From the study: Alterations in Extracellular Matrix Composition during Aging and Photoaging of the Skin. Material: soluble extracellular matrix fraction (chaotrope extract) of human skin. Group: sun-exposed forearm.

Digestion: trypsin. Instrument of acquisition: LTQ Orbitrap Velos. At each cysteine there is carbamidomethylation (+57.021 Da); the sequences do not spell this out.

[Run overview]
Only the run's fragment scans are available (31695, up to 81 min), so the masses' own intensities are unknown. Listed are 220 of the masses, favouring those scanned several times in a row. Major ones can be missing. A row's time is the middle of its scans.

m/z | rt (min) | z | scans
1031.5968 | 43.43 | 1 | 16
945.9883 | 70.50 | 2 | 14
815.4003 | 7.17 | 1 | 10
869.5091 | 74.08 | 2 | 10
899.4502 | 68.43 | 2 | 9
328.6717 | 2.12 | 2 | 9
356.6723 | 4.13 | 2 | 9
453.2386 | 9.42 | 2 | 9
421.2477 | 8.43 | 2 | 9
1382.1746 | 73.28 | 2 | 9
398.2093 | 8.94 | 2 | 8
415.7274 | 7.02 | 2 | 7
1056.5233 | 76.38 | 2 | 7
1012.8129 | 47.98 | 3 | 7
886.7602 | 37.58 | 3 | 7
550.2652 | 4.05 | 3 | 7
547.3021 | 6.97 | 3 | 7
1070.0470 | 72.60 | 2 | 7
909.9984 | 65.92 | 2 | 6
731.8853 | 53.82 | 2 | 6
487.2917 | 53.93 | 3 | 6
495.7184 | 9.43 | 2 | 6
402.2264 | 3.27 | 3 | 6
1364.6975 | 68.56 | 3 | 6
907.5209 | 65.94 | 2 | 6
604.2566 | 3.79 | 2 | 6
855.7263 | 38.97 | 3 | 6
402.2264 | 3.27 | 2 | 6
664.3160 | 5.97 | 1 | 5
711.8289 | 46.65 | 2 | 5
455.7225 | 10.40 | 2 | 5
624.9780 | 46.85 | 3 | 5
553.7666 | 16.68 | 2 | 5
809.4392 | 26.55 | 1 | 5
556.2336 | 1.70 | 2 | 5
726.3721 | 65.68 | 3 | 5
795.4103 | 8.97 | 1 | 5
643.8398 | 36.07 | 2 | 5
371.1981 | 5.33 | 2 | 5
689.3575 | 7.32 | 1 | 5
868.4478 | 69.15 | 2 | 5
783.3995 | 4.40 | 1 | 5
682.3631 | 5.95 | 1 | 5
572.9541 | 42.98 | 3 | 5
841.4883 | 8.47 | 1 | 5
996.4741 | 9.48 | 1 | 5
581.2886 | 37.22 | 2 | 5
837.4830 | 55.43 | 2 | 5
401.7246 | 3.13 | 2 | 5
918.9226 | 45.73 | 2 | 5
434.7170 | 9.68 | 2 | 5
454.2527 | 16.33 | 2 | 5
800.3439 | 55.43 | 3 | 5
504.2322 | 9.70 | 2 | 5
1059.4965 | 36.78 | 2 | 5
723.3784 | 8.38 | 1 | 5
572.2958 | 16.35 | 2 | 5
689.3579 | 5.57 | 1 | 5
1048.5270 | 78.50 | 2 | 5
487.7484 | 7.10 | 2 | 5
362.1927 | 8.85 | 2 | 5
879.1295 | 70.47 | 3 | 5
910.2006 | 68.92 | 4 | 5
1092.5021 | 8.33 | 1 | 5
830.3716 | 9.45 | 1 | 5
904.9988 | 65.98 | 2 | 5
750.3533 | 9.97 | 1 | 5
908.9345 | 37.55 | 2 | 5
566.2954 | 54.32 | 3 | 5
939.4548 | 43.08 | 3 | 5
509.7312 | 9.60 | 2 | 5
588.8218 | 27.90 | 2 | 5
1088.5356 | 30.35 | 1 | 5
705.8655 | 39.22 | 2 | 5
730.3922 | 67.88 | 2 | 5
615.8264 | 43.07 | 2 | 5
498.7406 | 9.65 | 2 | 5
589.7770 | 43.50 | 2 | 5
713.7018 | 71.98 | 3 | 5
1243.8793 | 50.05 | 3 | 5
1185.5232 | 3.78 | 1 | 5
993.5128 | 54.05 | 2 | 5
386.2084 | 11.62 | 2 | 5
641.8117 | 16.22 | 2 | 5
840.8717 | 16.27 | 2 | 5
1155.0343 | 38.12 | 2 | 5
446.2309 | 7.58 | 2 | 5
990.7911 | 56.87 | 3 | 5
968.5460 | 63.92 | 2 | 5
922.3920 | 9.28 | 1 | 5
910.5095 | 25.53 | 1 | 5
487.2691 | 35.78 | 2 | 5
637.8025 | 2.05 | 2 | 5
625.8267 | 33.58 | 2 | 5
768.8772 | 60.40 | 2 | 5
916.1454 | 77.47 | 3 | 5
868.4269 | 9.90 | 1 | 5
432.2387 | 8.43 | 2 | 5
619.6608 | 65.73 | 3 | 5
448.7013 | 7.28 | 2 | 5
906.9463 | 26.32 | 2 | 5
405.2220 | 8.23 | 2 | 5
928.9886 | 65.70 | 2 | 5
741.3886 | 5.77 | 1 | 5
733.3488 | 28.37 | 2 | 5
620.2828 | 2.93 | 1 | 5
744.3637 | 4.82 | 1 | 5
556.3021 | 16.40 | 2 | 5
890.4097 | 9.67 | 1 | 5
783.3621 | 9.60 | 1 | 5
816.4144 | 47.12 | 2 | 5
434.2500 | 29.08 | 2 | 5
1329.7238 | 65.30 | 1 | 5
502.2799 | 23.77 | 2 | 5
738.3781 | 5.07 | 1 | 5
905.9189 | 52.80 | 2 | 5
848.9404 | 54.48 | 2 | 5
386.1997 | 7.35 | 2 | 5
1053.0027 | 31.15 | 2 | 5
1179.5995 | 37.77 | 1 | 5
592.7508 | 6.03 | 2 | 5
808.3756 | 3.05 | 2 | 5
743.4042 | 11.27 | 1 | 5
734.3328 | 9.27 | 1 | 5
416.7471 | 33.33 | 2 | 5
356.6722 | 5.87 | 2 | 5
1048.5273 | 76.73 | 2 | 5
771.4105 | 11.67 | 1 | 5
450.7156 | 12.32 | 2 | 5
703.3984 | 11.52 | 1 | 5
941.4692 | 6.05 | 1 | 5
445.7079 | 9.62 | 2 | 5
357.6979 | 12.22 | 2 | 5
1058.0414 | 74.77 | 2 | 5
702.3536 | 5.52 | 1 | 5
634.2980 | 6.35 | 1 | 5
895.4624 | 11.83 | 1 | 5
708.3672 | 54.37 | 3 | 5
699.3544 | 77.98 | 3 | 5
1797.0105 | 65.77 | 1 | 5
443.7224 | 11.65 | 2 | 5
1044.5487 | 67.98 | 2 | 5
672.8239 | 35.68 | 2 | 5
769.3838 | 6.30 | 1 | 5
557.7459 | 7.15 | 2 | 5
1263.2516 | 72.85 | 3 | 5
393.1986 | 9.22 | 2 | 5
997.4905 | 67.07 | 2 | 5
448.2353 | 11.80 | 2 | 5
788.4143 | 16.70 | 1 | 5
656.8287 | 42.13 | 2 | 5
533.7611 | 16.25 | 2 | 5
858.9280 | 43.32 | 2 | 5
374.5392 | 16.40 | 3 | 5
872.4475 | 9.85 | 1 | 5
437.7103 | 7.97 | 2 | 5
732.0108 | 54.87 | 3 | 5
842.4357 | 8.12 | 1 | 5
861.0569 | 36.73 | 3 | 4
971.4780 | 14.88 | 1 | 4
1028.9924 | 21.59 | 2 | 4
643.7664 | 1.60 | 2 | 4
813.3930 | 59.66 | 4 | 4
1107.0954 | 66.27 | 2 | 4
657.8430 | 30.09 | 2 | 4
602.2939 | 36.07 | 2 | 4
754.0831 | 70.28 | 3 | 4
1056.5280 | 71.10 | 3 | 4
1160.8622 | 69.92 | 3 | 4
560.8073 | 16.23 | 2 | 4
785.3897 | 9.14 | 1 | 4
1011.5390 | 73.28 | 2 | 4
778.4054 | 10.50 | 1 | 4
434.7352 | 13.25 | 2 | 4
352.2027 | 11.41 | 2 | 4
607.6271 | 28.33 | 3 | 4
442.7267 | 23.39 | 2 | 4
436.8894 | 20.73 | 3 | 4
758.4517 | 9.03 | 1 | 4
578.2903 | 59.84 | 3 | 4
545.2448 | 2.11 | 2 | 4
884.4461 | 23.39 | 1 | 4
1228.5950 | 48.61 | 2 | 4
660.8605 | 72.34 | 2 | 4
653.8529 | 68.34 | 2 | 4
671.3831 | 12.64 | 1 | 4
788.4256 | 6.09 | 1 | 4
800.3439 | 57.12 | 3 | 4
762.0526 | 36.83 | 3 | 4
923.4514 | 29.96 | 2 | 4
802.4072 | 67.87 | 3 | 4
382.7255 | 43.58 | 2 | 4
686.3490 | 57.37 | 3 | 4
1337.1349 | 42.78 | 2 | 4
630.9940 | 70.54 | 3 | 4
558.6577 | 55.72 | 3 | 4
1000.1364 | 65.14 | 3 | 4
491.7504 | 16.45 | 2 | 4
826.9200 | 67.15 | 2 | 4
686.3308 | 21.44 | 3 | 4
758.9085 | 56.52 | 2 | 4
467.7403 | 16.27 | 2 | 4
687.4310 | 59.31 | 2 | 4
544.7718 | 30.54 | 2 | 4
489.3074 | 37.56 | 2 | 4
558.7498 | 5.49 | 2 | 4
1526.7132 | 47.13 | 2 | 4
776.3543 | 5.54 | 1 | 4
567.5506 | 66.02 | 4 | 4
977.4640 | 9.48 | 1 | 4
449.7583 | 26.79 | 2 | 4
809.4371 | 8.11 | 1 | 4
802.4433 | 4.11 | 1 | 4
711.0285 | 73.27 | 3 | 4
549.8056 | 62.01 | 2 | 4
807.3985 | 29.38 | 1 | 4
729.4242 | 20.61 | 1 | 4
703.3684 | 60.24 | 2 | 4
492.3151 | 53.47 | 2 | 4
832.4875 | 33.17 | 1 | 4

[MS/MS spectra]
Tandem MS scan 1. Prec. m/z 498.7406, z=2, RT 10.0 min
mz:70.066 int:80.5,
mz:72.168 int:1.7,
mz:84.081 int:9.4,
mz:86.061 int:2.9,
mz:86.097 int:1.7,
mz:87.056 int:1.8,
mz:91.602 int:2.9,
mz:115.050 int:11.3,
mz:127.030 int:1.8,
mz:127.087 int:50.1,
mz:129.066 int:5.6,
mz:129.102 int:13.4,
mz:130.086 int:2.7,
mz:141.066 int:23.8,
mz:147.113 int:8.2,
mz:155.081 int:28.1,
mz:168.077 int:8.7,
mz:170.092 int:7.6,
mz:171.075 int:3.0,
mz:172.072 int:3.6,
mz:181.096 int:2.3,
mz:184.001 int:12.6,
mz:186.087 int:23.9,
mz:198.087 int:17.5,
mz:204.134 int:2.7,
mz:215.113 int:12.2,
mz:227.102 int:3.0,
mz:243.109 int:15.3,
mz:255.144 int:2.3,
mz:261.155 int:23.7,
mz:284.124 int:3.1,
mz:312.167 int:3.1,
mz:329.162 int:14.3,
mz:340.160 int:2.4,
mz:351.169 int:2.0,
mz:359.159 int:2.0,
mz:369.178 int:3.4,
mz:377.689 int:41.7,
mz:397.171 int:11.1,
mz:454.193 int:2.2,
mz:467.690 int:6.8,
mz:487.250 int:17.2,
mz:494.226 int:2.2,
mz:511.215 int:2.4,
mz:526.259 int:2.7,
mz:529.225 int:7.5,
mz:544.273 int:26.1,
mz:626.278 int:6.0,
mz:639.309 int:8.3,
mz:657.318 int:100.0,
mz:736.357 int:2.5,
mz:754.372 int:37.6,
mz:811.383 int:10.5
Peak labels:
70.07	imm(P)
84.08	imm(K-NH3)
87.06	a2
115.05	b2
127.09	int(GP-CO)
129.07	int(GA)
129.10	y1-H2O
130.09	y1-NH3
147.11	y1
155.08	int(GP)
168.08	b3-H2O
171.08	int(P(+15.99)G)
186.09	b3
204.13	y2
215.11	a4
227.10	int(PE)
243.11	b4
261.16	y3
284.12	int(GPE)
312.17	a5
329.16	y7++
340.16	b5
369.18	y8-NH3++
377.69	y8++
397.17	int(P(+15.99)GPE)
454.19	int(P(+15.99)GPEG)
487.25	y5
494.23	int(PP(+15.99)GPE)
511.22	int(P(+15.99)GPEGG)
526.26	y6-H2O
544.27	y6
639.31	y7-H2O
657.32	y7
736.36	y8-H2O
754.37	y8
811.38	y9
Assignment: GGAGPP(+15.99)GPEGGK
Estimated confidence: 90%

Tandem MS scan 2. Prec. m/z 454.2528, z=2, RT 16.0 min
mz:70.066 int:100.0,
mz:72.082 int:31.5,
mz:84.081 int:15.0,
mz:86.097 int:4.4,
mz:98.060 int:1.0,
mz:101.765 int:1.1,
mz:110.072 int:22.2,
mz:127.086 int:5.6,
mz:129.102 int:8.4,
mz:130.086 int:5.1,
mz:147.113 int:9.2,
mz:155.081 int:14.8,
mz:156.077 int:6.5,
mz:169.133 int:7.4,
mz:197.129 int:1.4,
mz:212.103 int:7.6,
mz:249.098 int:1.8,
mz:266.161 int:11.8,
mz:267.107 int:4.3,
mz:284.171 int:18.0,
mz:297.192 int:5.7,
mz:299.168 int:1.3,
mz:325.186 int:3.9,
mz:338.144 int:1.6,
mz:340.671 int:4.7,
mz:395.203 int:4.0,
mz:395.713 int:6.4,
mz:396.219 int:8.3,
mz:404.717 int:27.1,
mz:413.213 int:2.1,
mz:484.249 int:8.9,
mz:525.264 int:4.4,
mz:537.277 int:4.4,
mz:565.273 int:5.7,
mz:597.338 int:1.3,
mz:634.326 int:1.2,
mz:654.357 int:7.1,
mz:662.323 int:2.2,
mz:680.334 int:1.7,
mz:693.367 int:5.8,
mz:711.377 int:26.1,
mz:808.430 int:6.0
Peak labels:
70.07	imm(P)
72.08	imm(V)
84.08	imm(K-NH3)
86.10	imm(L/I)
110.07	imm(H)
127.09	int(PG-CO)
129.10	y1-H2O
130.09	y1-NH3
147.11	y1
155.08	int(PG)
169.13	a2
197.13	b2
212.10	int(PGG)
249.10	int(EH-H2O)
266.16	y2-H2O
267.11	int(EH)
284.17	y2
299.17	y5++
325.19	int(PGGL)
338.14	int(AEH)
395.20	y3-H2O
395.71	y8-H2O++
404.72	y8++
413.21	y3
484.25	y4
525.26	int(PGGLAE)
597.34	y5
654.36	y6
693.37	y7-H2O
711.38	y7
808.43	y8
Assignment: VPGGLAEHK
Estimated confidence: 99%

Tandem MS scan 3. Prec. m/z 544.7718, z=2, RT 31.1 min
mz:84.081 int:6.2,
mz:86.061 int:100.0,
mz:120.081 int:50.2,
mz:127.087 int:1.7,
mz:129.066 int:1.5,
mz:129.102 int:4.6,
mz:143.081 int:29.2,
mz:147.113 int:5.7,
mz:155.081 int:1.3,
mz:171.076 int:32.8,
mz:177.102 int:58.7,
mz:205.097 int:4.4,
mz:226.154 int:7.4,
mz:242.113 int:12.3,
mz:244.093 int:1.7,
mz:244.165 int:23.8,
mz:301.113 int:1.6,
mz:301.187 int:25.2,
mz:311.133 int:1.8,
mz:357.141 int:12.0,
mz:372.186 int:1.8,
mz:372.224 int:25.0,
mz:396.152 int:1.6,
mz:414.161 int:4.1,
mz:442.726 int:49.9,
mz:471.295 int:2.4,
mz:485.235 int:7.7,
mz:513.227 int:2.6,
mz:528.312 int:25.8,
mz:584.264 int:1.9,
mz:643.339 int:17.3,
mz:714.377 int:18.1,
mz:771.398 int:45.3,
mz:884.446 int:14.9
Peak labels:
84.08	imm(K-NH3)
120.08	imm(F)
127.09	int(GP-CO)
129.07	int(GA)
129.10	y1-H2O
143.08	int(P(+15.99)G-CO)
147.11	y1
155.08	int(GP)
171.08	int(P(+15.99)G)
177.10	a2
205.10	b2
226.15	y2-H2O
242.11	int(P(+15.99)GA)
244.09	int(GAD)
244.17	y2
301.11	int(GADG)
301.19	y3
357.14	int(P(+15.99)GAD)
372.22	y4
414.16	int(P(+15.99)GADG)
442.73	y10++
471.30	y5
513.23	int(P(+15.99)GADGV)
528.31	y6
643.34	y7
714.38	y8
771.40	y9
884.45	y10
Assignment: GFP(+15.99)GADGVAGPK
Estimated confidence: 90%

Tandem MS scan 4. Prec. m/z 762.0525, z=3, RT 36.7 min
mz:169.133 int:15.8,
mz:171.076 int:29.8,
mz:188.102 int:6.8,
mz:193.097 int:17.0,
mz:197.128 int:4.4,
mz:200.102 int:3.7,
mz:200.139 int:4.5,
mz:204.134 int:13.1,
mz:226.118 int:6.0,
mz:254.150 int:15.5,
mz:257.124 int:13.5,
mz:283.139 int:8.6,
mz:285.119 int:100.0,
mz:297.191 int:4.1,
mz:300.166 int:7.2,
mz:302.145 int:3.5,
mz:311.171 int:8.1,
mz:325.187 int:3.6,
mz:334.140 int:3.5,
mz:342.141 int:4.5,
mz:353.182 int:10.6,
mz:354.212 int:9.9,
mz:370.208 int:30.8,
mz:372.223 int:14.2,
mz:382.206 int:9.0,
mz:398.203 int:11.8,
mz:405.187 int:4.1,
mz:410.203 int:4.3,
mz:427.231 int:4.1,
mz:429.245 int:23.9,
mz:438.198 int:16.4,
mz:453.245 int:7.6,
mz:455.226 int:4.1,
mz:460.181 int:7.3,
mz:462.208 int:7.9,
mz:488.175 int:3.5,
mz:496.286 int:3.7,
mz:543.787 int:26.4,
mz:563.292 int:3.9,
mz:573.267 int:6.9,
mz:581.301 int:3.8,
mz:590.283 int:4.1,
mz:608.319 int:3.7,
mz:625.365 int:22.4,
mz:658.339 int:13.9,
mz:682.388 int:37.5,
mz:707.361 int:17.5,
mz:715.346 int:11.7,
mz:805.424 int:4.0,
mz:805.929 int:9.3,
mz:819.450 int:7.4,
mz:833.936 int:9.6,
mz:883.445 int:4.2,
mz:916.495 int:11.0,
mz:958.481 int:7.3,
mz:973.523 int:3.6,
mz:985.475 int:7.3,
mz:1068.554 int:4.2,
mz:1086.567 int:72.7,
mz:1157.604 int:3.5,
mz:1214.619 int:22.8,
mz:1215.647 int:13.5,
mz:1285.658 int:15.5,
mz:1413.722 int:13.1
Peak labels:
169.13	int(PV-CO)
171.08	int(P(+15.99)G)
193.10	a2
197.13	int(PV)
200.10	int(GAA)
204.13	y2
226.12	int(GPA)
254.15	int(GPV)
257.12	int(GAAG)
283.14	int(GPAG)
285.12	int(P(+15.99)GN)
311.17	int(GPVG)
325.19	int(PVGA)
334.14	b3
354.21	y4-H2O
372.22	y4
382.21	int(NIGP)
398.20	int(P(+15.99)GNI)
405.19	int(P(+15.99)GPH)
429.25	y5
453.25	int(PVGAAG)
455.23	int(P(+15.99)GNIG)
462.21	int(P(+15.99)GPHG)
488.18	b5-NH3
543.79	y12++
625.37	y7
682.39	y8
707.36	y17++
805.42	y19++
819.45	y9
833.94	y20++
916.50	y10
973.52	y11
1086.57	y12
1157.60	y13
1214.62	y14
1285.66	y15
1413.72	y17
Assignment: GYP(+15.99)GNIGPVGAAGAP(+15.99)GPHGPVGPAGK
Estimated confidence: 70%

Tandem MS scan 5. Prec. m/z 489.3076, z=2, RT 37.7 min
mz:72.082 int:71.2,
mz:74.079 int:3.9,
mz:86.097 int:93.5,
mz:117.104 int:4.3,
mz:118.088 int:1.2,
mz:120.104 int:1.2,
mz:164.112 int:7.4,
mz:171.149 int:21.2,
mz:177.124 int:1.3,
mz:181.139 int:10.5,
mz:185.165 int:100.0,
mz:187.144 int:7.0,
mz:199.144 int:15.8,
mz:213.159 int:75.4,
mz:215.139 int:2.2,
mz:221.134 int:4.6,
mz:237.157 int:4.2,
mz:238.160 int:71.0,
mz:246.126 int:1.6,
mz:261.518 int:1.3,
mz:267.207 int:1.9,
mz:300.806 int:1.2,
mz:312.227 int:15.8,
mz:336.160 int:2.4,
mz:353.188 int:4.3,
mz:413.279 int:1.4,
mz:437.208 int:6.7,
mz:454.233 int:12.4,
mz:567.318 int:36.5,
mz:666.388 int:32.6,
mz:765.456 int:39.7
Peak labels:
72.08	imm(V)
86.10	imm(L/I)
164.11	y1-NH3
171.15	int(VV-CO)
181.14	y1
185.17	a2
187.14	int(IT-CO)
199.14	int(VV)
213.16	b2
215.14	int(IT)
221.13	y2-NH3
238.16	y2
312.23	b3
336.16	y3-NH3
353.19	y3
437.21	y4-NH3
454.23	y4
567.32	y5
666.39	y6
765.46	y7
Assignment: VIVVITDGR(+6.02)
Estimated confidence: 99%

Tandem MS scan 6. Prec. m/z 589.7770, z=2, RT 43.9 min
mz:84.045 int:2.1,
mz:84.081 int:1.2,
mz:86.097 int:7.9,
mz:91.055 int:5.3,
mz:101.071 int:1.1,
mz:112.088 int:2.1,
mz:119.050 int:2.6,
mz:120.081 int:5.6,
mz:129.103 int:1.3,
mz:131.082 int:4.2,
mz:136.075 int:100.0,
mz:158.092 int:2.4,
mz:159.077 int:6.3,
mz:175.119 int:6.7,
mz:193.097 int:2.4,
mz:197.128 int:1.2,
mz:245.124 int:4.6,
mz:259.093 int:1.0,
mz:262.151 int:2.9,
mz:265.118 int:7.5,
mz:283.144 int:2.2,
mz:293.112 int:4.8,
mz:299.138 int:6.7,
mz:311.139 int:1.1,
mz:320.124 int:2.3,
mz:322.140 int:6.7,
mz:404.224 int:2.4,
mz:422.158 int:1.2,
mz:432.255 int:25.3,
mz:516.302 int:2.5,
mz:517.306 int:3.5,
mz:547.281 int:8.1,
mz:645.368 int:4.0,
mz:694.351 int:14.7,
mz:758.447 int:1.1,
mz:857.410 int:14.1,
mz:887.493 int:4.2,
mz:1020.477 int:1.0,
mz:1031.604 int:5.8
Peak labels:
86.10	imm(L/I)
112.09	imm(R-NH3)
120.08	imm(F)
131.08	a2
136.08	imm(Y)
158.09	y1-NH3
159.08	b2
175.12	y1
245.12	y2-NH3
262.15	y2
283.14	int(YF-CO)
311.14	int(YF)
320.12	int(FDG)
322.14	b3
432.26	y4
547.28	y5
694.35	y6
857.41	y7
1020.48	y8
Assignment: TGYYFDGISR
Estimated confidence: 99%
Another precursor seems to contribute: YEELQITAGR (2+), giving b2 293.11, y4 404.22, b3 422.16, y5 517.31, y6 645.37, y7 758.45, y8 887.49

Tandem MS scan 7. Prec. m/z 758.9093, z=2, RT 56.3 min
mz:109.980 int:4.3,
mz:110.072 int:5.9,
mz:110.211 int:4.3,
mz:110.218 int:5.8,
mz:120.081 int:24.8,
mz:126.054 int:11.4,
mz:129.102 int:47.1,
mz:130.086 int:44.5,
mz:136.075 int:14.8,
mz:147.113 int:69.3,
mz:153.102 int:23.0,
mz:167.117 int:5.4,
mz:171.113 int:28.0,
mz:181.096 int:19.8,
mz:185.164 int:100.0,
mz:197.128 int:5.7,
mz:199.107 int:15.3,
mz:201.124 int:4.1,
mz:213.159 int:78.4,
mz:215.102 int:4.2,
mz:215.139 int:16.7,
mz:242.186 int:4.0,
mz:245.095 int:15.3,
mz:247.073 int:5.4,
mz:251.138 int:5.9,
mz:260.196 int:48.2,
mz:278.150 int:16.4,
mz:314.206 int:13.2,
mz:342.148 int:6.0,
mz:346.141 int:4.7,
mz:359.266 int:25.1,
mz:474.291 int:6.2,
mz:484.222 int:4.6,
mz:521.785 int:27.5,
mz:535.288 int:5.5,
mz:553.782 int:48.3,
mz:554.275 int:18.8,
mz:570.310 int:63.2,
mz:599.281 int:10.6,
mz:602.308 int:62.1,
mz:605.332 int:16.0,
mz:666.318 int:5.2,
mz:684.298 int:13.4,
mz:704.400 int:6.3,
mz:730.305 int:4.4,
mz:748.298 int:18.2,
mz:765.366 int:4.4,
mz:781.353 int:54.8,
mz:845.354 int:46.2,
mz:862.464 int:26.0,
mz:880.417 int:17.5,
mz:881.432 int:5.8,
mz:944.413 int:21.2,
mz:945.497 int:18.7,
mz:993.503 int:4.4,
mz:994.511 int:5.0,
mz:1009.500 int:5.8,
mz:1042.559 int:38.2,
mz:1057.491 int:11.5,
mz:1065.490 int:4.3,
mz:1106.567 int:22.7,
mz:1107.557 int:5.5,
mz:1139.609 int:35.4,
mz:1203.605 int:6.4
Peak labels:
129.10	y1-H2O
130.09	y1-NH3
147.11	y1
171.11	int(TP-CO)
181.10	int(TP-H2O)
185.16	a2
197.13	int(LT-H2O)
199.11	int(TP)
201.12	int(TV)
213.16	b2
215.10	int(DV)
215.14	int(LT)
242.19	y2-H2O
245.10	int(PM(+15.99))
247.07	int(MD)
260.20	y2
314.21	b3
342.15	int(PPM(+15.99))
346.14	int(VMD)
359.27	y3
474.29	y4
521.79	y10-CH4SO++
553.78	y10++
570.31	y11-CH4SO++
599.28	int(PPM(+15.99)GTV)
602.31	y11++
605.33	y5
704.40	y6
862.46	y8
1009.50	y9
1042.56	y10-CH4SO
1139.61	y11-CH4SO
1203.61	y11
Assignment: VLTPPM(+15.99)GTVMDVLK
Estimated confidence: 99%

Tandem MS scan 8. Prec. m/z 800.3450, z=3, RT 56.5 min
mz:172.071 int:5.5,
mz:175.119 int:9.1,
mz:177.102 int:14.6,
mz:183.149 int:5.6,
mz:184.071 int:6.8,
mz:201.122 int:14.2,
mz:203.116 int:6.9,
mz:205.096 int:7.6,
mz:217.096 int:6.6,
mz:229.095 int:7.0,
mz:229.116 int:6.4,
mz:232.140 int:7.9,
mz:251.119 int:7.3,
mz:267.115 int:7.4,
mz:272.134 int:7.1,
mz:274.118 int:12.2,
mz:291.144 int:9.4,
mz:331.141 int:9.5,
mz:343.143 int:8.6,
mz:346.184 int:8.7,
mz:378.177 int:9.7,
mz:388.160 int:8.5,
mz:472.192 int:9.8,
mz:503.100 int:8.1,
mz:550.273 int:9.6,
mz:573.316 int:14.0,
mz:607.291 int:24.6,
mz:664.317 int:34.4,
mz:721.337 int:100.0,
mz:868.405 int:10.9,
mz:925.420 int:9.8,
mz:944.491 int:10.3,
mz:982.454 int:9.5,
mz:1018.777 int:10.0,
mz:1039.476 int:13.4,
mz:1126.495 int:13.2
Peak labels:
172.07	b3
175.12	y1
177.10	int(GF-CO)
205.10	int(GF)
229.10	int(GGGG)
232.14	y2
272.13	y3-NH3
346.18	y4
472.19	b7-H2O
550.27	y6
607.29	y7
664.32	y8
721.34	y9
868.41	y10
925.42	y11
982.45	y12
1039.48	y13
1126.50	y14
Assignment: GGGFGGGSSFGGGSGFSGGGFGGGGFGGGR
Estimated confidence: 90%

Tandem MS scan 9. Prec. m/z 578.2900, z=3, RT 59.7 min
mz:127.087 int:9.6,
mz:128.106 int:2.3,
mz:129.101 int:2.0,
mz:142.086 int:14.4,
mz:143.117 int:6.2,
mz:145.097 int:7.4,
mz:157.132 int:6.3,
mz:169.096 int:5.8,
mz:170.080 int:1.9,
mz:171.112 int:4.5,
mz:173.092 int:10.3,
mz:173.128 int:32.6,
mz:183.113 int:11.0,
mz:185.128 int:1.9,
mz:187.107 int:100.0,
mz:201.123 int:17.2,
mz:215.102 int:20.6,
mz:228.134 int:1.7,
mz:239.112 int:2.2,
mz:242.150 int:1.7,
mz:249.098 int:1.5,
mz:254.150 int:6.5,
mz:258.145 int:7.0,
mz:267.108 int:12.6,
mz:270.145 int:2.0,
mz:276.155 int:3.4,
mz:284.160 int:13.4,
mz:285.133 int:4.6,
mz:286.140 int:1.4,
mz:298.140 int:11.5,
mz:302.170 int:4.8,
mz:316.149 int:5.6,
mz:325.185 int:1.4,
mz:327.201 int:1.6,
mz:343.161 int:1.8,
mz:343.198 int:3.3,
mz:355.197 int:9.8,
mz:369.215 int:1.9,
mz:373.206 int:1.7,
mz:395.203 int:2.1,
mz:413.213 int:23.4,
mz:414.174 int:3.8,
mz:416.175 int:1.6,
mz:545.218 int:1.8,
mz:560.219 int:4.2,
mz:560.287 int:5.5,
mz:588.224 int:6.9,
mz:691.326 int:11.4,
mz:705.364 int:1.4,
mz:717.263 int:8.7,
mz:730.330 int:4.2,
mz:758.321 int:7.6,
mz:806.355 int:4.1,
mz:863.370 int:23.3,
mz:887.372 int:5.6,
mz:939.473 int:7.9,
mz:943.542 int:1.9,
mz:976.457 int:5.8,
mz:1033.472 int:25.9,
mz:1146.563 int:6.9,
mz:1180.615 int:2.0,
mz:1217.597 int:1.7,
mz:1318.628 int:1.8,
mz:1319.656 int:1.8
Peak labels:
129.10	y1-H2O
143.12	int(IG-CO)
145.10	int(TA-CO)
157.13	int(AI-CO)
171.11	int(IG)
173.09	int(TA)
173.13	int(VT-CO)
183.11	int(VT-H2O)
185.13	int(AI)
187.11	a2
201.12	int(VT)
215.10	b2
228.13	int(GIG)
239.11	int(HE-CO)
242.15	int(AIG)
249.10	int(HE-H2O)
258.15	y2-H2O
267.11	int(HE)
276.16	y2
284.16	int(TVT-H2O)
285.13	int(FH)
286.14	int(IGD)
298.14	b3-H2O
302.17	int(TVT)
316.15	b3
343.16	int(GIGD)
343.20	int(TAIG)
373.21	int(TVTA)
395.20	y3-H2O
413.21	y3
414.17	int(FHE)
416.18	int(MFH)
545.22	int(MFHE)
560.29	y4
691.33	y5
806.36	y6
863.37	y7
976.46	y8
1033.47	y9
1146.56	y10
1217.60	y11
1318.63	y12
Assignment: DVTVTAIGIGDMFHEK
Estimated confidence: 99%

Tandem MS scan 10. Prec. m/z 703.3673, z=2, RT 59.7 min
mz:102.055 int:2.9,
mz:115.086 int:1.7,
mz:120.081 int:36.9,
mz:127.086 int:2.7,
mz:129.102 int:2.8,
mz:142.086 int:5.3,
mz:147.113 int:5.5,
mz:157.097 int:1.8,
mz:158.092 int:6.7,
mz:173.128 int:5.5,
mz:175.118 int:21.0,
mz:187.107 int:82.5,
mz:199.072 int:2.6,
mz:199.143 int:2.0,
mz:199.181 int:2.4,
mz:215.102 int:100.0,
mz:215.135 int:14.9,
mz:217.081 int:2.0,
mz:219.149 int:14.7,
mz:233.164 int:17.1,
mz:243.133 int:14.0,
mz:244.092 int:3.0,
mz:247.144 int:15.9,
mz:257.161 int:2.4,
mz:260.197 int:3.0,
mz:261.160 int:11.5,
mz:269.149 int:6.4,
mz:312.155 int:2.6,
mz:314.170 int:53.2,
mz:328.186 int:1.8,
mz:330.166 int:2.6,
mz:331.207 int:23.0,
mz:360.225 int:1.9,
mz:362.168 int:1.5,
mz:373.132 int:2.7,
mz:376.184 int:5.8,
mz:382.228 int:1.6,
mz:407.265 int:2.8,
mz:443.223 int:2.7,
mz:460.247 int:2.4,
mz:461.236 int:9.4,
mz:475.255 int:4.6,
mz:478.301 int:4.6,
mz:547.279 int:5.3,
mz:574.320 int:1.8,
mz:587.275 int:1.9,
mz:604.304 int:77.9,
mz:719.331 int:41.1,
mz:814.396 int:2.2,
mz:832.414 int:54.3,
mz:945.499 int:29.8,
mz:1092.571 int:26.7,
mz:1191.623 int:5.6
Peak labels:
102.06	imm(E)
120.08	imm(F)
129.10	int(GV-CO)
157.10	int(GV)
158.09	y1-NH3
175.12	y1
187.11	a2
199.07	int(SE-H2O)
199.14	int(VV)
215.10	b2
217.08	int(SE)
219.15	int(VF-CO)
233.16	int(FL-CO)
247.14	int(VF)
257.16	y2-NH3
261.16	int(FL)
314.17	b3
331.21	y3
360.23	int(VFL)
443.22	b4-H2O
460.25	y4
461.24	b4
547.28	y5
574.32	b5
587.28	y6-NH3
604.30	y6
719.33	y7
814.40	y8-H2O
832.41	y8
945.50	y9
1092.57	y10
1191.62	y11
Assignment: DVVFLLDGSEGVR
Estimated confidence: 99%

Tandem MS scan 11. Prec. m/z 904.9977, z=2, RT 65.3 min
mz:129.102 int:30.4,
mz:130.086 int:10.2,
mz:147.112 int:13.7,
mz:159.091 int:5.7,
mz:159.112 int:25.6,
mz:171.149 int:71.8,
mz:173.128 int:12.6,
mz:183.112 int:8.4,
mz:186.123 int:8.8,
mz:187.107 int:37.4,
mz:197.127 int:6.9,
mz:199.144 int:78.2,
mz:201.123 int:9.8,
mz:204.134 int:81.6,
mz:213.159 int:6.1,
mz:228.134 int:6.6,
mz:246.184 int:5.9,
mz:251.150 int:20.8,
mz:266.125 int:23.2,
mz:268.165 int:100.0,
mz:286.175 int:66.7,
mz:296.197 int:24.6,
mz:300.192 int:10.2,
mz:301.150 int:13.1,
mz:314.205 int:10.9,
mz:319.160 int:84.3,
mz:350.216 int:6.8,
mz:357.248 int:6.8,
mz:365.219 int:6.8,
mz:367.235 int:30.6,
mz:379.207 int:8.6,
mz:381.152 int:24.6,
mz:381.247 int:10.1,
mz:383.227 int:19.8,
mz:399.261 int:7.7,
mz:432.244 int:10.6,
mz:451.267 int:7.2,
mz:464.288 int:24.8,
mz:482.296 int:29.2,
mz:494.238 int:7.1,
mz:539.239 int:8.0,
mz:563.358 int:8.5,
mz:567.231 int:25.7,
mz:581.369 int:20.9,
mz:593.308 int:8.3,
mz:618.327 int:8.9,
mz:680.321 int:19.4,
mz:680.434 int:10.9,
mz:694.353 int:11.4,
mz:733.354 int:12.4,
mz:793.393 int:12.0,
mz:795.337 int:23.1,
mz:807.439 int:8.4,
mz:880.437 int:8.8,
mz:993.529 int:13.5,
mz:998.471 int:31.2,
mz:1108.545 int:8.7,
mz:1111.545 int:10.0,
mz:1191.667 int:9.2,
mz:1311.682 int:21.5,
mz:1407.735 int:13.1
Peak labels:
129.10	y1-H2O
130.09	y1-NH3
147.11	y1
159.09	imm(W)
171.15	a2
173.13	int(TV-CO)
183.11	int(TV-H2O)
186.12	y2-H2O
187.11	y2-NH3
199.14	b2
201.12	int(TV)
204.13	y2
213.16	int(VL)
251.15	int(LH)
266.13	int(HQ)
268.17	b3-H2O
286.18	b3
296.20	int(VLT-H2O)
300.19	int(SVL)
301.15	y3-H2O
314.21	int(VLT)
319.16	y3
350.22	int(VLH)
367.24	b4-H2O
379.21	int(LHQ)
381.15	int(HQD)
399.26	int(VSVL)
432.24	y4
451.27	int(TVLH)
494.24	int(LHQD)
567.23	int(HQDW)
581.37	b6-H2O
618.33	y5
680.43	b7-H2O
733.35	y6
998.47	y8
1111.55	y9
1191.67	b11
1311.68	y11
1407.74	y12-NH3
Assignment: VVSVLTVLHQDWLN(+0.98)GK
Estimated confidence: 99%

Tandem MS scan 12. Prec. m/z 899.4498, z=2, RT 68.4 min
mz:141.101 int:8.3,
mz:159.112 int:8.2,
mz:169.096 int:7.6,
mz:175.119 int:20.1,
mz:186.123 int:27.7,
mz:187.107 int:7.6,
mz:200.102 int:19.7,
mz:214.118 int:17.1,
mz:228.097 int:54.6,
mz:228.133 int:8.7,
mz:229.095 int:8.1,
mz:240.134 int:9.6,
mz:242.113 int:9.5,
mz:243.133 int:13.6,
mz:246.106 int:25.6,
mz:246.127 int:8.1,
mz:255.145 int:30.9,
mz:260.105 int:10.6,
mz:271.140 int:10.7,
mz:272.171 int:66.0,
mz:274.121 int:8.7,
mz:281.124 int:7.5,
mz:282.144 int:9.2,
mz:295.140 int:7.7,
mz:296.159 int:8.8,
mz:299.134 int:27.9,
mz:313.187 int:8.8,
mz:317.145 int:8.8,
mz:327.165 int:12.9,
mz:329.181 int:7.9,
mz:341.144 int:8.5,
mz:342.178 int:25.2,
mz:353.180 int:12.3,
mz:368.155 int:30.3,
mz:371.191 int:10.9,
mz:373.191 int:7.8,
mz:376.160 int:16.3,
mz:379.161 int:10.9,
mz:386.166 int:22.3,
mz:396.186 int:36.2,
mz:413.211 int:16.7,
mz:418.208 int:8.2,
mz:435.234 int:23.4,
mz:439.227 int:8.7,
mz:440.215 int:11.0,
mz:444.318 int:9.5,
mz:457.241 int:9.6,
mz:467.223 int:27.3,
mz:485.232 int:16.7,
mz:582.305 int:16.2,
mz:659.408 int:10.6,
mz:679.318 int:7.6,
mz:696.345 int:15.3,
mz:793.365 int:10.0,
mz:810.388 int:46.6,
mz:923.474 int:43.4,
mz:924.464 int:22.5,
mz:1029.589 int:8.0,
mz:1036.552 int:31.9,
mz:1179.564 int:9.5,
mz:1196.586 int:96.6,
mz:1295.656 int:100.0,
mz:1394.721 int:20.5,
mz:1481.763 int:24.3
Peak labels:
159.11	int(SV-CO)
169.10	int(SV-H2O)
175.12	y1
187.11	int(SV)
228.10	b3-H2O
228.13	int(LN)
229.10	int(NN)
246.11	b3
246.13	int(CL-CO)
255.15	y2-NH3
260.11	int(VC)
272.17	y2
274.12	int(CL)
299.13	b4-H2O
317.15	b4
373.19	int(VCL)
376.16	int(NNF)
386.17	b5-H2O
418.21	y3-NH3
435.23	y3
485.23	b6-H2O
582.31	y4
679.32	y5-NH3
696.35	y5
793.37	y6-NH3
810.39	y6
923.47	y7
1036.55	y8
1179.56	y9-NH3
1196.59	y9
1295.66	y10
1394.72	y11
1481.76	y12
Assignment: SGTASVVCLLNNFYPR
Estimated confidence: 99%
Another precursor seems to contribute: NVQALEIELQSQLALK (2+), giving b2 214.12, b3 342.18, b4 413.21, y4 444.32, y6 659.41, y9 1029.59

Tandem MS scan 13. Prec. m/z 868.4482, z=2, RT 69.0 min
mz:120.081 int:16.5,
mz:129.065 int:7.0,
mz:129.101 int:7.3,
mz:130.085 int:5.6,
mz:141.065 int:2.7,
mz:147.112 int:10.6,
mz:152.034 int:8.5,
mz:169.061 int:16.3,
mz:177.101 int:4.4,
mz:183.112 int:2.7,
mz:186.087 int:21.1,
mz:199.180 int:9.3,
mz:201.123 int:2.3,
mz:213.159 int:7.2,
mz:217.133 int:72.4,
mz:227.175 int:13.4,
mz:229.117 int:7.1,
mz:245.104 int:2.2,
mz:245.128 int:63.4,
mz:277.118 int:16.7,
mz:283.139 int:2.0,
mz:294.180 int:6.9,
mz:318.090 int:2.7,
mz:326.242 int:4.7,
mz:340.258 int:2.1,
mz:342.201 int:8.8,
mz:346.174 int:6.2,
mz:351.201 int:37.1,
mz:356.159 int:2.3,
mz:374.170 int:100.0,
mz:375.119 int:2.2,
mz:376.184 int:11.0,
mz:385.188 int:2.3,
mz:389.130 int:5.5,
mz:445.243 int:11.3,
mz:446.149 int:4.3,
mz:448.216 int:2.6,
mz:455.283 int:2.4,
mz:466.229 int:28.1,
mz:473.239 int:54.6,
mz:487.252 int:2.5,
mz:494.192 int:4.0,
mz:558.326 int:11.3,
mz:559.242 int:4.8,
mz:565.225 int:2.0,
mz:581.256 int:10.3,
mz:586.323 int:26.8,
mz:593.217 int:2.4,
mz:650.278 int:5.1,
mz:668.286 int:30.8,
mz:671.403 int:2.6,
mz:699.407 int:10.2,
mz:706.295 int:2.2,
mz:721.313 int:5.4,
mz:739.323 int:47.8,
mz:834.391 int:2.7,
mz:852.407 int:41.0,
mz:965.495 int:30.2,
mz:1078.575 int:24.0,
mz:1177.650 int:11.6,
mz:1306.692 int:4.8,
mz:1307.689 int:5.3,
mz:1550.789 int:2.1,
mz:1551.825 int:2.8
Peak labels:
120.08	imm(F)
129.10	y1-H2O
130.09	y1-NH3
147.11	y1
169.06	b2-NH3
186.09	b2
199.18	int(LI-CO)
201.12	int(EV-CO)
213.16	int(VL)
217.13	int(PF-CO)
227.18	int(LI)
229.12	int(EV)
245.13	int(PF)
277.12	int(FE)
283.14	b3
294.18	y2
318.09	int(SDD)
326.24	int(VLI)
340.26	int(LII)
342.20	int(EVL)
351.20	y3
356.16	int(PFE-H2O)
374.17	int(PFE)
376.18	int(FEV)
389.13	int(ASDD)
448.22	y4-H2O
455.28	int(EVLI)
466.23	y4
473.24	int(PFEV)
581.26	y5
586.32	int(PFEVL)
650.28	y6-H2O
668.29	y6
699.41	int(PFEVLI)
721.31	y7-H2O
739.32	y7
834.39	y8-H2O
852.41	y8
965.50	y9
1078.58	y10
1177.65	y11
1306.69	y12
1307.69	y12 M+1
Assignment: GQPFEVLIIASDDGFK
Estimated confidence: 99%

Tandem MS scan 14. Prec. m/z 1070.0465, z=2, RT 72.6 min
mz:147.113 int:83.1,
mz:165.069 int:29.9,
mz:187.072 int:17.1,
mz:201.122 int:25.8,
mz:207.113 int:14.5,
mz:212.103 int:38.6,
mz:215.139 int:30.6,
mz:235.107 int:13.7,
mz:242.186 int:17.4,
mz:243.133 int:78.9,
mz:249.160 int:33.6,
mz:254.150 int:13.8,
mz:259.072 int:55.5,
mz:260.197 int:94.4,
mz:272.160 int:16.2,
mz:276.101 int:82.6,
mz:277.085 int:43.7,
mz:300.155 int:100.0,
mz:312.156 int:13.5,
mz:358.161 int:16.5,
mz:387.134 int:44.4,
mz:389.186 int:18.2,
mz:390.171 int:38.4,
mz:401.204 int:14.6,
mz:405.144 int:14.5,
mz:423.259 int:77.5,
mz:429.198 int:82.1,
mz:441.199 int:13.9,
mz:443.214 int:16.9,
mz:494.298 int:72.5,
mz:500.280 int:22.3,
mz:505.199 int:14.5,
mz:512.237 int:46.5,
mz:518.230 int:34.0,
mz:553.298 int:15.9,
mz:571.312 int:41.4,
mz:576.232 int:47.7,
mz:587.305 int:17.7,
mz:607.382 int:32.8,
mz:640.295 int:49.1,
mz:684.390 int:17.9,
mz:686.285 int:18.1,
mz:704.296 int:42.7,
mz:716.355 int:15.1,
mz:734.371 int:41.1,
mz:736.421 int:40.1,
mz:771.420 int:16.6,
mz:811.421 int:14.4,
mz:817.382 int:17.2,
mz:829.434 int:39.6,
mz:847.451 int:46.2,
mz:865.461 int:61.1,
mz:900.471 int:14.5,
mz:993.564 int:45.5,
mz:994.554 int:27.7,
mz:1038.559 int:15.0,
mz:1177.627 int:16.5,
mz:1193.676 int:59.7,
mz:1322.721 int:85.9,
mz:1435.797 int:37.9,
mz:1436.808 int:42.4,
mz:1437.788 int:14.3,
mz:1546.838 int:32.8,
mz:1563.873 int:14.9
Peak labels:
147.11	y1
187.07	b2
201.12	int(SL)
207.11	int(AY-CO)
215.14	int(LE-CO)
235.11	int(AY)
242.19	y2-H2O
243.13	int(LE)
259.07	int(EM(+15.99)-H2O)
260.20	y2
272.16	a3
276.10	int(M(+15.99)Q)
277.09	int(EM(+15.99))
300.16	b3
358.16	int(DLE)
387.13	int(EM(+15.99)Q-H2O)
389.19	int(M(+15.99)QI)
390.17	int(LEM(+15.99))
401.20	a4
405.14	int(EM(+15.99)Q)
423.26	y3
429.20	b4
443.21	int(EELA)
494.30	y4
505.20	int(DLEM(+15.99))
512.24	b5-CH4SO
518.23	int(LEM(+15.99)Q)
576.23	b5
607.38	y5
640.30	b6-CH4SO
686.29	b6-H2O
704.30	b6
736.42	y6
817.38	b7
847.45	y7-H2O
865.46	y7
993.56	y8
1193.68	y10
1322.72	y11
1435.80	y12
1436.81	y12 M+1
1546.84	y13-NH3
1563.87	y13
Assignment: ADLEM(+15.99)QIESLKEELAYLK
Estimated confidence: 99%

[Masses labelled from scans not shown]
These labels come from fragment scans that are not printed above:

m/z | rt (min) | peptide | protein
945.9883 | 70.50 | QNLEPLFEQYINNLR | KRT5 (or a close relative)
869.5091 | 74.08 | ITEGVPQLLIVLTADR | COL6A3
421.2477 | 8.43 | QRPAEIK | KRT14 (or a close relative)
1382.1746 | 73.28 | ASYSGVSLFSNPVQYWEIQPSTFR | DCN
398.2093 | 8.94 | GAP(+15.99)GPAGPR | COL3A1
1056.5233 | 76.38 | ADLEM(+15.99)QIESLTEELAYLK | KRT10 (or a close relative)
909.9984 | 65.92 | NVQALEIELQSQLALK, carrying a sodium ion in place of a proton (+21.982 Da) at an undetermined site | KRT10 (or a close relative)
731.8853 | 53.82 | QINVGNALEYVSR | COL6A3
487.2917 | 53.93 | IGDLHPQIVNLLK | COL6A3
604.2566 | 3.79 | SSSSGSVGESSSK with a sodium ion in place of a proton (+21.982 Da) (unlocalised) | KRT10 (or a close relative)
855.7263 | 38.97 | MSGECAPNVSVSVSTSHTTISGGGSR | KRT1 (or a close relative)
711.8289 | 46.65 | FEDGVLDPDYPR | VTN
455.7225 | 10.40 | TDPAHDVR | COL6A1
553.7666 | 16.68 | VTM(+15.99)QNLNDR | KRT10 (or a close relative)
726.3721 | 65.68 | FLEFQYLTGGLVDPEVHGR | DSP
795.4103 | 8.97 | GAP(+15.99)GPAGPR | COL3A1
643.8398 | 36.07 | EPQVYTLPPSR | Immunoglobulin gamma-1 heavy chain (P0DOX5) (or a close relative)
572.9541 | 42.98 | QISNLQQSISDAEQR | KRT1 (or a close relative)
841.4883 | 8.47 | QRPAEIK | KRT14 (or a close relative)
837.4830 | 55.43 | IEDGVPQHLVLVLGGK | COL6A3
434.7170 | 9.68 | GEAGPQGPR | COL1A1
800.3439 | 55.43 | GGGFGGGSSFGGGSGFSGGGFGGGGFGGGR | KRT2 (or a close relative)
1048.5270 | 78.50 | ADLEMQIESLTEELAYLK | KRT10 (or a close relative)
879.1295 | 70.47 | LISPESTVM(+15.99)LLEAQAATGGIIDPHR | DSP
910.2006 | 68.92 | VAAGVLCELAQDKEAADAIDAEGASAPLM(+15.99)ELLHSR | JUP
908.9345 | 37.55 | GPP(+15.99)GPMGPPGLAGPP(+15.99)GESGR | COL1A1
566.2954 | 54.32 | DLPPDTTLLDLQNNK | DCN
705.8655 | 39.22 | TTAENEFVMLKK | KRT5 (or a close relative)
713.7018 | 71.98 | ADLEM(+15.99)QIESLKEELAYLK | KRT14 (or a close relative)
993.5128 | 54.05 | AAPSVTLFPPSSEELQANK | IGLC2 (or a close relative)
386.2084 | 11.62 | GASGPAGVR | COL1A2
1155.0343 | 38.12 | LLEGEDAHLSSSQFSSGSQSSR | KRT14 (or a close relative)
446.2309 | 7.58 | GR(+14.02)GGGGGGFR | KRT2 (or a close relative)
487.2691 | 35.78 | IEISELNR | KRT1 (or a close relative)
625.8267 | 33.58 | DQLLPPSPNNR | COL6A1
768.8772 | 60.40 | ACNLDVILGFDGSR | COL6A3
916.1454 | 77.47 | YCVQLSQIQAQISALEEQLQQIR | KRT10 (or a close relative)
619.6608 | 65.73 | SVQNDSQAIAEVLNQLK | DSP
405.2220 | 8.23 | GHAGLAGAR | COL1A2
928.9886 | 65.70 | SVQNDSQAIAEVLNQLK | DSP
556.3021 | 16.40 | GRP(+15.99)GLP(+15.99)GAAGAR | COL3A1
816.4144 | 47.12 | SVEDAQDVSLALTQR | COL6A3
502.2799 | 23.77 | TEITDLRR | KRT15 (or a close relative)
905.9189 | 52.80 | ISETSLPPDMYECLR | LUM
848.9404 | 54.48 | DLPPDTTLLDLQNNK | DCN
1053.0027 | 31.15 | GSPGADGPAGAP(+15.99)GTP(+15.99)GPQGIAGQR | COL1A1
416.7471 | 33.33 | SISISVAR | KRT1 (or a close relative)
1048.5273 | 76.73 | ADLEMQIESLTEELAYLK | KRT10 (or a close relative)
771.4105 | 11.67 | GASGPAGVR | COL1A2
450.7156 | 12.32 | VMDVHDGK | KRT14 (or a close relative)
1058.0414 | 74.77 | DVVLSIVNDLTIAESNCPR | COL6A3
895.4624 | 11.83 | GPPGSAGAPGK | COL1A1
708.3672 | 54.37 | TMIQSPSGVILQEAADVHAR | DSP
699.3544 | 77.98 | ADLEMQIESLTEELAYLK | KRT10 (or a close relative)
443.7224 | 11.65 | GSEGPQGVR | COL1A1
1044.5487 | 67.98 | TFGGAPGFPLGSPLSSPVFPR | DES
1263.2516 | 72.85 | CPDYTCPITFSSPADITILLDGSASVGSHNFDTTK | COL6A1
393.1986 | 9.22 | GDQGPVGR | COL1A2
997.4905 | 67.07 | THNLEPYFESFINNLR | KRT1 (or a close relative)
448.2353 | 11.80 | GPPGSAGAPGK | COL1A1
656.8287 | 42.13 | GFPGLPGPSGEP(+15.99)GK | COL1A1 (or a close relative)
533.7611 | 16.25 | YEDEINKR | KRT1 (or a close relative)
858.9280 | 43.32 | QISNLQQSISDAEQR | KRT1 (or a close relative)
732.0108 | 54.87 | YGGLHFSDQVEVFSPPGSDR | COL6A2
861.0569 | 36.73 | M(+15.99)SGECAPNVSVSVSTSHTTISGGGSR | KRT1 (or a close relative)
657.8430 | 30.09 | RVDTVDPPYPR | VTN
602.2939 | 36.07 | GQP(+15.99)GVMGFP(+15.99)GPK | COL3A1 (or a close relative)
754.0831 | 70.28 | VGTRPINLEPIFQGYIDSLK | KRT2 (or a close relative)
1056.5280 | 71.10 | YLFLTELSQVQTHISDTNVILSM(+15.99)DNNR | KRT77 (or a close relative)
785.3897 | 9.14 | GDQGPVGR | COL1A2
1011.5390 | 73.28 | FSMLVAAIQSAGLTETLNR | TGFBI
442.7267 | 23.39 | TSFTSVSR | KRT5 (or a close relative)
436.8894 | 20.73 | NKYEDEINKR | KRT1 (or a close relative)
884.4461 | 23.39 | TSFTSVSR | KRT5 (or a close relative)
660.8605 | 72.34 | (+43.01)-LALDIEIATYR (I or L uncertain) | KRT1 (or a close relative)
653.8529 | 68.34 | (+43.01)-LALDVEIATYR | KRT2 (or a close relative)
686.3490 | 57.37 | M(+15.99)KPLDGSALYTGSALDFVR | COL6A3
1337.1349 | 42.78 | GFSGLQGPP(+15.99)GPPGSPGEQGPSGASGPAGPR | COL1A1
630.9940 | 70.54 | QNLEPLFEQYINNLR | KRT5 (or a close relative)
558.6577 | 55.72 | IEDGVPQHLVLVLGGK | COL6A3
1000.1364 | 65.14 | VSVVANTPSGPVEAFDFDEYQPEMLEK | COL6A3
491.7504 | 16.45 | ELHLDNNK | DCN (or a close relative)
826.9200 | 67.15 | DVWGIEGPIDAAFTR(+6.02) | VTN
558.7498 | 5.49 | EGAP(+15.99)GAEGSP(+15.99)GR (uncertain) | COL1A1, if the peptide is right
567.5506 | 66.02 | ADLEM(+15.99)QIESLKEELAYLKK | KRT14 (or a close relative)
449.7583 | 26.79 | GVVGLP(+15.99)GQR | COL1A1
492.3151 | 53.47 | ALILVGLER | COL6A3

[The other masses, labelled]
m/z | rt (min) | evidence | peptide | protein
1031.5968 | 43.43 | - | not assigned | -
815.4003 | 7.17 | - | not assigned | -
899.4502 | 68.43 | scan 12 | SGTASVVCLLNNFYPR | Immunoglobulin kappa light chain (P0DOX7) (or a close relative)
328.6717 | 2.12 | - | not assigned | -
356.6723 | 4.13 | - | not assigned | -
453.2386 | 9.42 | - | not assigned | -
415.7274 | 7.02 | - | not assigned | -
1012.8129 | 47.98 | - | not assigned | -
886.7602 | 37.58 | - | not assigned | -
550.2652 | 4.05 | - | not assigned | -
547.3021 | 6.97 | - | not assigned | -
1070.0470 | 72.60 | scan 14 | ADLEM(+15.99)QIESLKEELAYLK | KRT14 (or a close relative)
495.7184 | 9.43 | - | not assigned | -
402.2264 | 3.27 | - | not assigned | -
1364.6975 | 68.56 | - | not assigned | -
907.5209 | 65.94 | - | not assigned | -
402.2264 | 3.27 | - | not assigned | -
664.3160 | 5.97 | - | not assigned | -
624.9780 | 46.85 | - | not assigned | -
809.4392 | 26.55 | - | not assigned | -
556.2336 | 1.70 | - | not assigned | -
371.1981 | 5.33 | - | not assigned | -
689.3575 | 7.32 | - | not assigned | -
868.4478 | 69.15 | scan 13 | GQPFEVLIIASDDGFK | LGALS7
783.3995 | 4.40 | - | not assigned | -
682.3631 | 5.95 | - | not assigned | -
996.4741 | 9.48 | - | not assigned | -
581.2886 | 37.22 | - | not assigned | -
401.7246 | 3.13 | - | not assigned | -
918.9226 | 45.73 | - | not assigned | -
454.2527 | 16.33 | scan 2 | VPGGLAEHK | DCN
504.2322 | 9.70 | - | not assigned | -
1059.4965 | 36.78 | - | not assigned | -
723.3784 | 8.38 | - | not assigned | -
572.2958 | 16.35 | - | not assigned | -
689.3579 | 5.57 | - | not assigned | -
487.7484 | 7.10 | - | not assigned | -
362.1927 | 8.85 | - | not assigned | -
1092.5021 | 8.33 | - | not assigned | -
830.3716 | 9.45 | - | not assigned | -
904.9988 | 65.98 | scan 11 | VVSVLTVLHQDWLN(+0.98)GK | Immunoglobulin gamma-1 heavy chain (P0DOX5) (or a close relative)
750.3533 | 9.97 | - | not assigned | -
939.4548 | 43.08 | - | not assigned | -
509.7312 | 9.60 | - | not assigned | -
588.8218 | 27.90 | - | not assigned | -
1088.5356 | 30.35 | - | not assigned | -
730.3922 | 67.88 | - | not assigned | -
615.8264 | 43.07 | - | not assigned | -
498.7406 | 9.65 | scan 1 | GGAGPP(+15.99)GPEGGK | COL3A1
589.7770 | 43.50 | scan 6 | TGYYFDGISR | FBLN1
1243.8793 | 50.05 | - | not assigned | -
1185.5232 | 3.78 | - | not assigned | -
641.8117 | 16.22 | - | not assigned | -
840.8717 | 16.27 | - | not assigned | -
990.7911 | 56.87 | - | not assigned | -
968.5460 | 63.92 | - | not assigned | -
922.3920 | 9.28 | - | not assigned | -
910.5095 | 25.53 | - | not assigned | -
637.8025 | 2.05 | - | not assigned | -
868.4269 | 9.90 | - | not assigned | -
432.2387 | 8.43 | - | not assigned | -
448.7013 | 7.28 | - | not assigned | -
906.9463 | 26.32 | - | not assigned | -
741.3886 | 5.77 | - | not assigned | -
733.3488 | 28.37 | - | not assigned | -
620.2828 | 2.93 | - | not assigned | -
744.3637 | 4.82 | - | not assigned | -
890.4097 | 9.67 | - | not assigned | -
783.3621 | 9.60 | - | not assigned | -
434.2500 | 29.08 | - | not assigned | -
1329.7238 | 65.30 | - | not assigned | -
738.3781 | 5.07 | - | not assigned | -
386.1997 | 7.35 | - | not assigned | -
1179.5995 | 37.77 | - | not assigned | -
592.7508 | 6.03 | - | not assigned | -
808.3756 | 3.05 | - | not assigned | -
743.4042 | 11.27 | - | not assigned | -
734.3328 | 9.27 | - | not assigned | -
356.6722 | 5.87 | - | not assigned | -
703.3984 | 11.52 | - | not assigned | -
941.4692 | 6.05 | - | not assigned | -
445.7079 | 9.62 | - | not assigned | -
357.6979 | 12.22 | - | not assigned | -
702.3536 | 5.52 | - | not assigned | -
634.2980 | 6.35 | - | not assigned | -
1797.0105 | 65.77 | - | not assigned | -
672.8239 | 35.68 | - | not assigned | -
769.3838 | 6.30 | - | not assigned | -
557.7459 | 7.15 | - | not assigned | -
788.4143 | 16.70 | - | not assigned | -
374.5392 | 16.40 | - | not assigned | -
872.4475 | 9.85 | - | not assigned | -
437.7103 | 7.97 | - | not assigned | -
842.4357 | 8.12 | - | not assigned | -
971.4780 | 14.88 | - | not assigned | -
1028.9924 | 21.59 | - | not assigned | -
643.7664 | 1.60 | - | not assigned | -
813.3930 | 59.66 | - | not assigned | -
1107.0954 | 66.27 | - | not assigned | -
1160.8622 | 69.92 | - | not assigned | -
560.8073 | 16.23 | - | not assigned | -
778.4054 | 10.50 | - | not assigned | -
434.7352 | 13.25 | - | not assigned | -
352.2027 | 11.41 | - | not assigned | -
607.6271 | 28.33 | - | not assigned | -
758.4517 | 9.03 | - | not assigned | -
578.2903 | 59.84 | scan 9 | DVTVTAIGIGDMFHEK | COL6A2
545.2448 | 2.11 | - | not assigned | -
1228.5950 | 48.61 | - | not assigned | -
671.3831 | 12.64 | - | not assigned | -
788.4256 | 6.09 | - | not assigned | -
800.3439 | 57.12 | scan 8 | GGGFGGGSSFGGGSGFSGGGFGGGGFGGGR | KRT2 (or a close relative)
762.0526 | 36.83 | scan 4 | GYP(+15.99)GNIGPVGAAGAP(+15.99)GPHGPVGPAGK (uncertain) | COL1A2, if the peptide is right
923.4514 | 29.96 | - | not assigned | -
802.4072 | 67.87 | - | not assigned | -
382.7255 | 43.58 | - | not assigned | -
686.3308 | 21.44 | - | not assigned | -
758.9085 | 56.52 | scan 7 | VLTPPM(+15.99)GTVMDVLK | TGFBI
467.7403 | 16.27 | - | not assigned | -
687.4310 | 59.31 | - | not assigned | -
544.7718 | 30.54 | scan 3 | GFP(+15.99)GADGVAGPK | COL1A1
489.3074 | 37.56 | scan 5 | VIVVITDGR(+6.02) | COL14A1
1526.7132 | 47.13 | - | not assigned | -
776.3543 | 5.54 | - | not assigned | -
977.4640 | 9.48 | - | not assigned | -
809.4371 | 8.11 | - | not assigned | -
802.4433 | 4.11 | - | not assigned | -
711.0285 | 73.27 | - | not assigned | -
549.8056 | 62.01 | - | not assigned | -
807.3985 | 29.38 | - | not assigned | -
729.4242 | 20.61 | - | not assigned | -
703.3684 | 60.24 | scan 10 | DVVFLLDGSEGVR | COL6A3
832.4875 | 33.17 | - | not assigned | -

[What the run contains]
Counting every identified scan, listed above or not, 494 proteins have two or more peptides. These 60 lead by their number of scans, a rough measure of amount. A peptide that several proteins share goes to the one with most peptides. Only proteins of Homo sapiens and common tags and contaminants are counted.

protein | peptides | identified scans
Keratin, type I cytoskeletal 10 (KRT10, P13645) | 87 | 942
Keratin, type II cytoskeletal 2 epidermal (KRT2, P35908) | 76 | 563
Keratin, type II cytoskeletal 1 (KRT1, P04264) | 79 | 539
Collagen alpha-3(VI) chain (COL6A3, P12111) | 179 | 506
Keratin, type I cytoskeletal 14 (KRT14, P02533) | 57 | 416
Desmoplakin (DSP, P15924) | 195 | 377
Keratin, type II cytoskeletal 5 (KRT5, P13647) | 56 | 290
Collagen alpha-1(VI) chain (COL6A1, P12109) | 63 | 236
Plectin (PLEC, Q15149) | 190 | 230
Neuroblast differentiation-associated protein AHNAK (AHNAK, Q09666) | 181 | 228
Collagen alpha-1(I) chain (COL1A1, P02452) | 55 | 212
Basement membrane-specific heparan sulfate proteoglycan core protein (HSPG2, P98160) | 130 | 191
Filaggrin (FLG, P20930) | 81 | 188
Collagen alpha-2(VI) chain (COL6A2, P12110) | 54 | 174
Fibrillin-1 (FBN1, P35555) | 99 | 164
Collagen alpha-2(I) chain (COL1A2, P08123) | 55 | 150
Tenascin-X (TNXB, P22105) | 110 | 140
Epiplakin (EPPK1, P58107) | 92 | 128
Collagen alpha-1(III) chain (COL3A1, P02461) | 43 | 113
Galectin-7 (LGALS7, P47929) | 10 | 112
Fibronectin (FN1, P02751) | 80 | 111
Vimentin (VIM, P08670) | 45 | 111
Prelamin-A/C (LMNA, P02545) | 55 | 105
Periostin (POSTN, Q15063) | 52 | 104
Myosin-11 (MYH11, P35749) | 76 | 99
Filamin-A (FLNA, P21333) | 78 | 98
Decorin (DCN, P07585) | 33 | 97
Periplakin (PPL, O60437) | 71 | 86
Transforming growth factor-beta-induced protein ig-h3 (TGFBI, Q15582) | 33 | 81
Junction plakoglobin (JUP, P14923) | 41 | 80
Desmin (DES, P17661) | 39 | 80
Keratin, type I cytoskeletal 15 (KRT15, P19012) | 34 | 80
Collagen alpha-1(XIV) chain (COL14A1, Q05707) | 49 | 74
Envoplakin (EVPL, Q92817) | 63 | 67
Filaggrin-2 (FLG2, Q5D862) | 42 | 67
Spectrin alpha chain, non-erythrocytic 1 (SPTAN1, Q13813) | 58 | 63
Desmoglein-1 (DSG1, Q02413) | 32 | 63
Albumin (ALB, P02768) | 40 | 62
Plakophilin-1 (PKP1, Q13835) | 39 | 60
Myosin-9 (MYH9, P35579) | 52 | 59
Laminin subunit gamma-1 (LAMC1, P11047) | 48 | 59
Laminin subunit beta-2 (LAMB2, P55268) | 47 | 59
Collagen alpha-6(VI) chain (COL6A6, A6NMZ7) | 44 | 55
Protein AHNAK2 (AHNAK2, Q8IVF2) | 44 | 51
Vitronectin (VTN, P04004) | 21 | 51
Collagen alpha-1(VII) chain (COL7A1, Q02388) | 45 | 50
Immunoglobulin gamma-1 heavy chain (P0DOX5) | 23 | 50
Trichohyalin (TCHH, Q07283) | 45 | 49
Prolargin (PRELP, P51888) | 18 | 49
Tenascin (TNC, P24821) | 38 | 47
Biglycan (BGN, P21810) | 15 | 45
Actin, cytoplasmic 1 (ACTB, P60709) | 19 | 43
Tripartite motif-containing protein 29 (TRIM29, Q14134) | 31 | 42
Keratin, type II cytoskeletal 1b (KRT77, Q7Z794) | 27 | 42
Fibrinogen beta chain (FGB, P02675) | 26 | 42
Isoform 3 of Dystonin (DST, Q03001-3) | 41 | 41
Fibrinogen gamma chain (FGG, P02679) | 26 | 41
Lumican (LUM, P51884) | 15 | 41
Laminin subunit alpha-5 (LAMA5, O15230) | 37 | 40
Collagen alpha-1(XII) chain (COL12A1, Q99715) | 33 | 40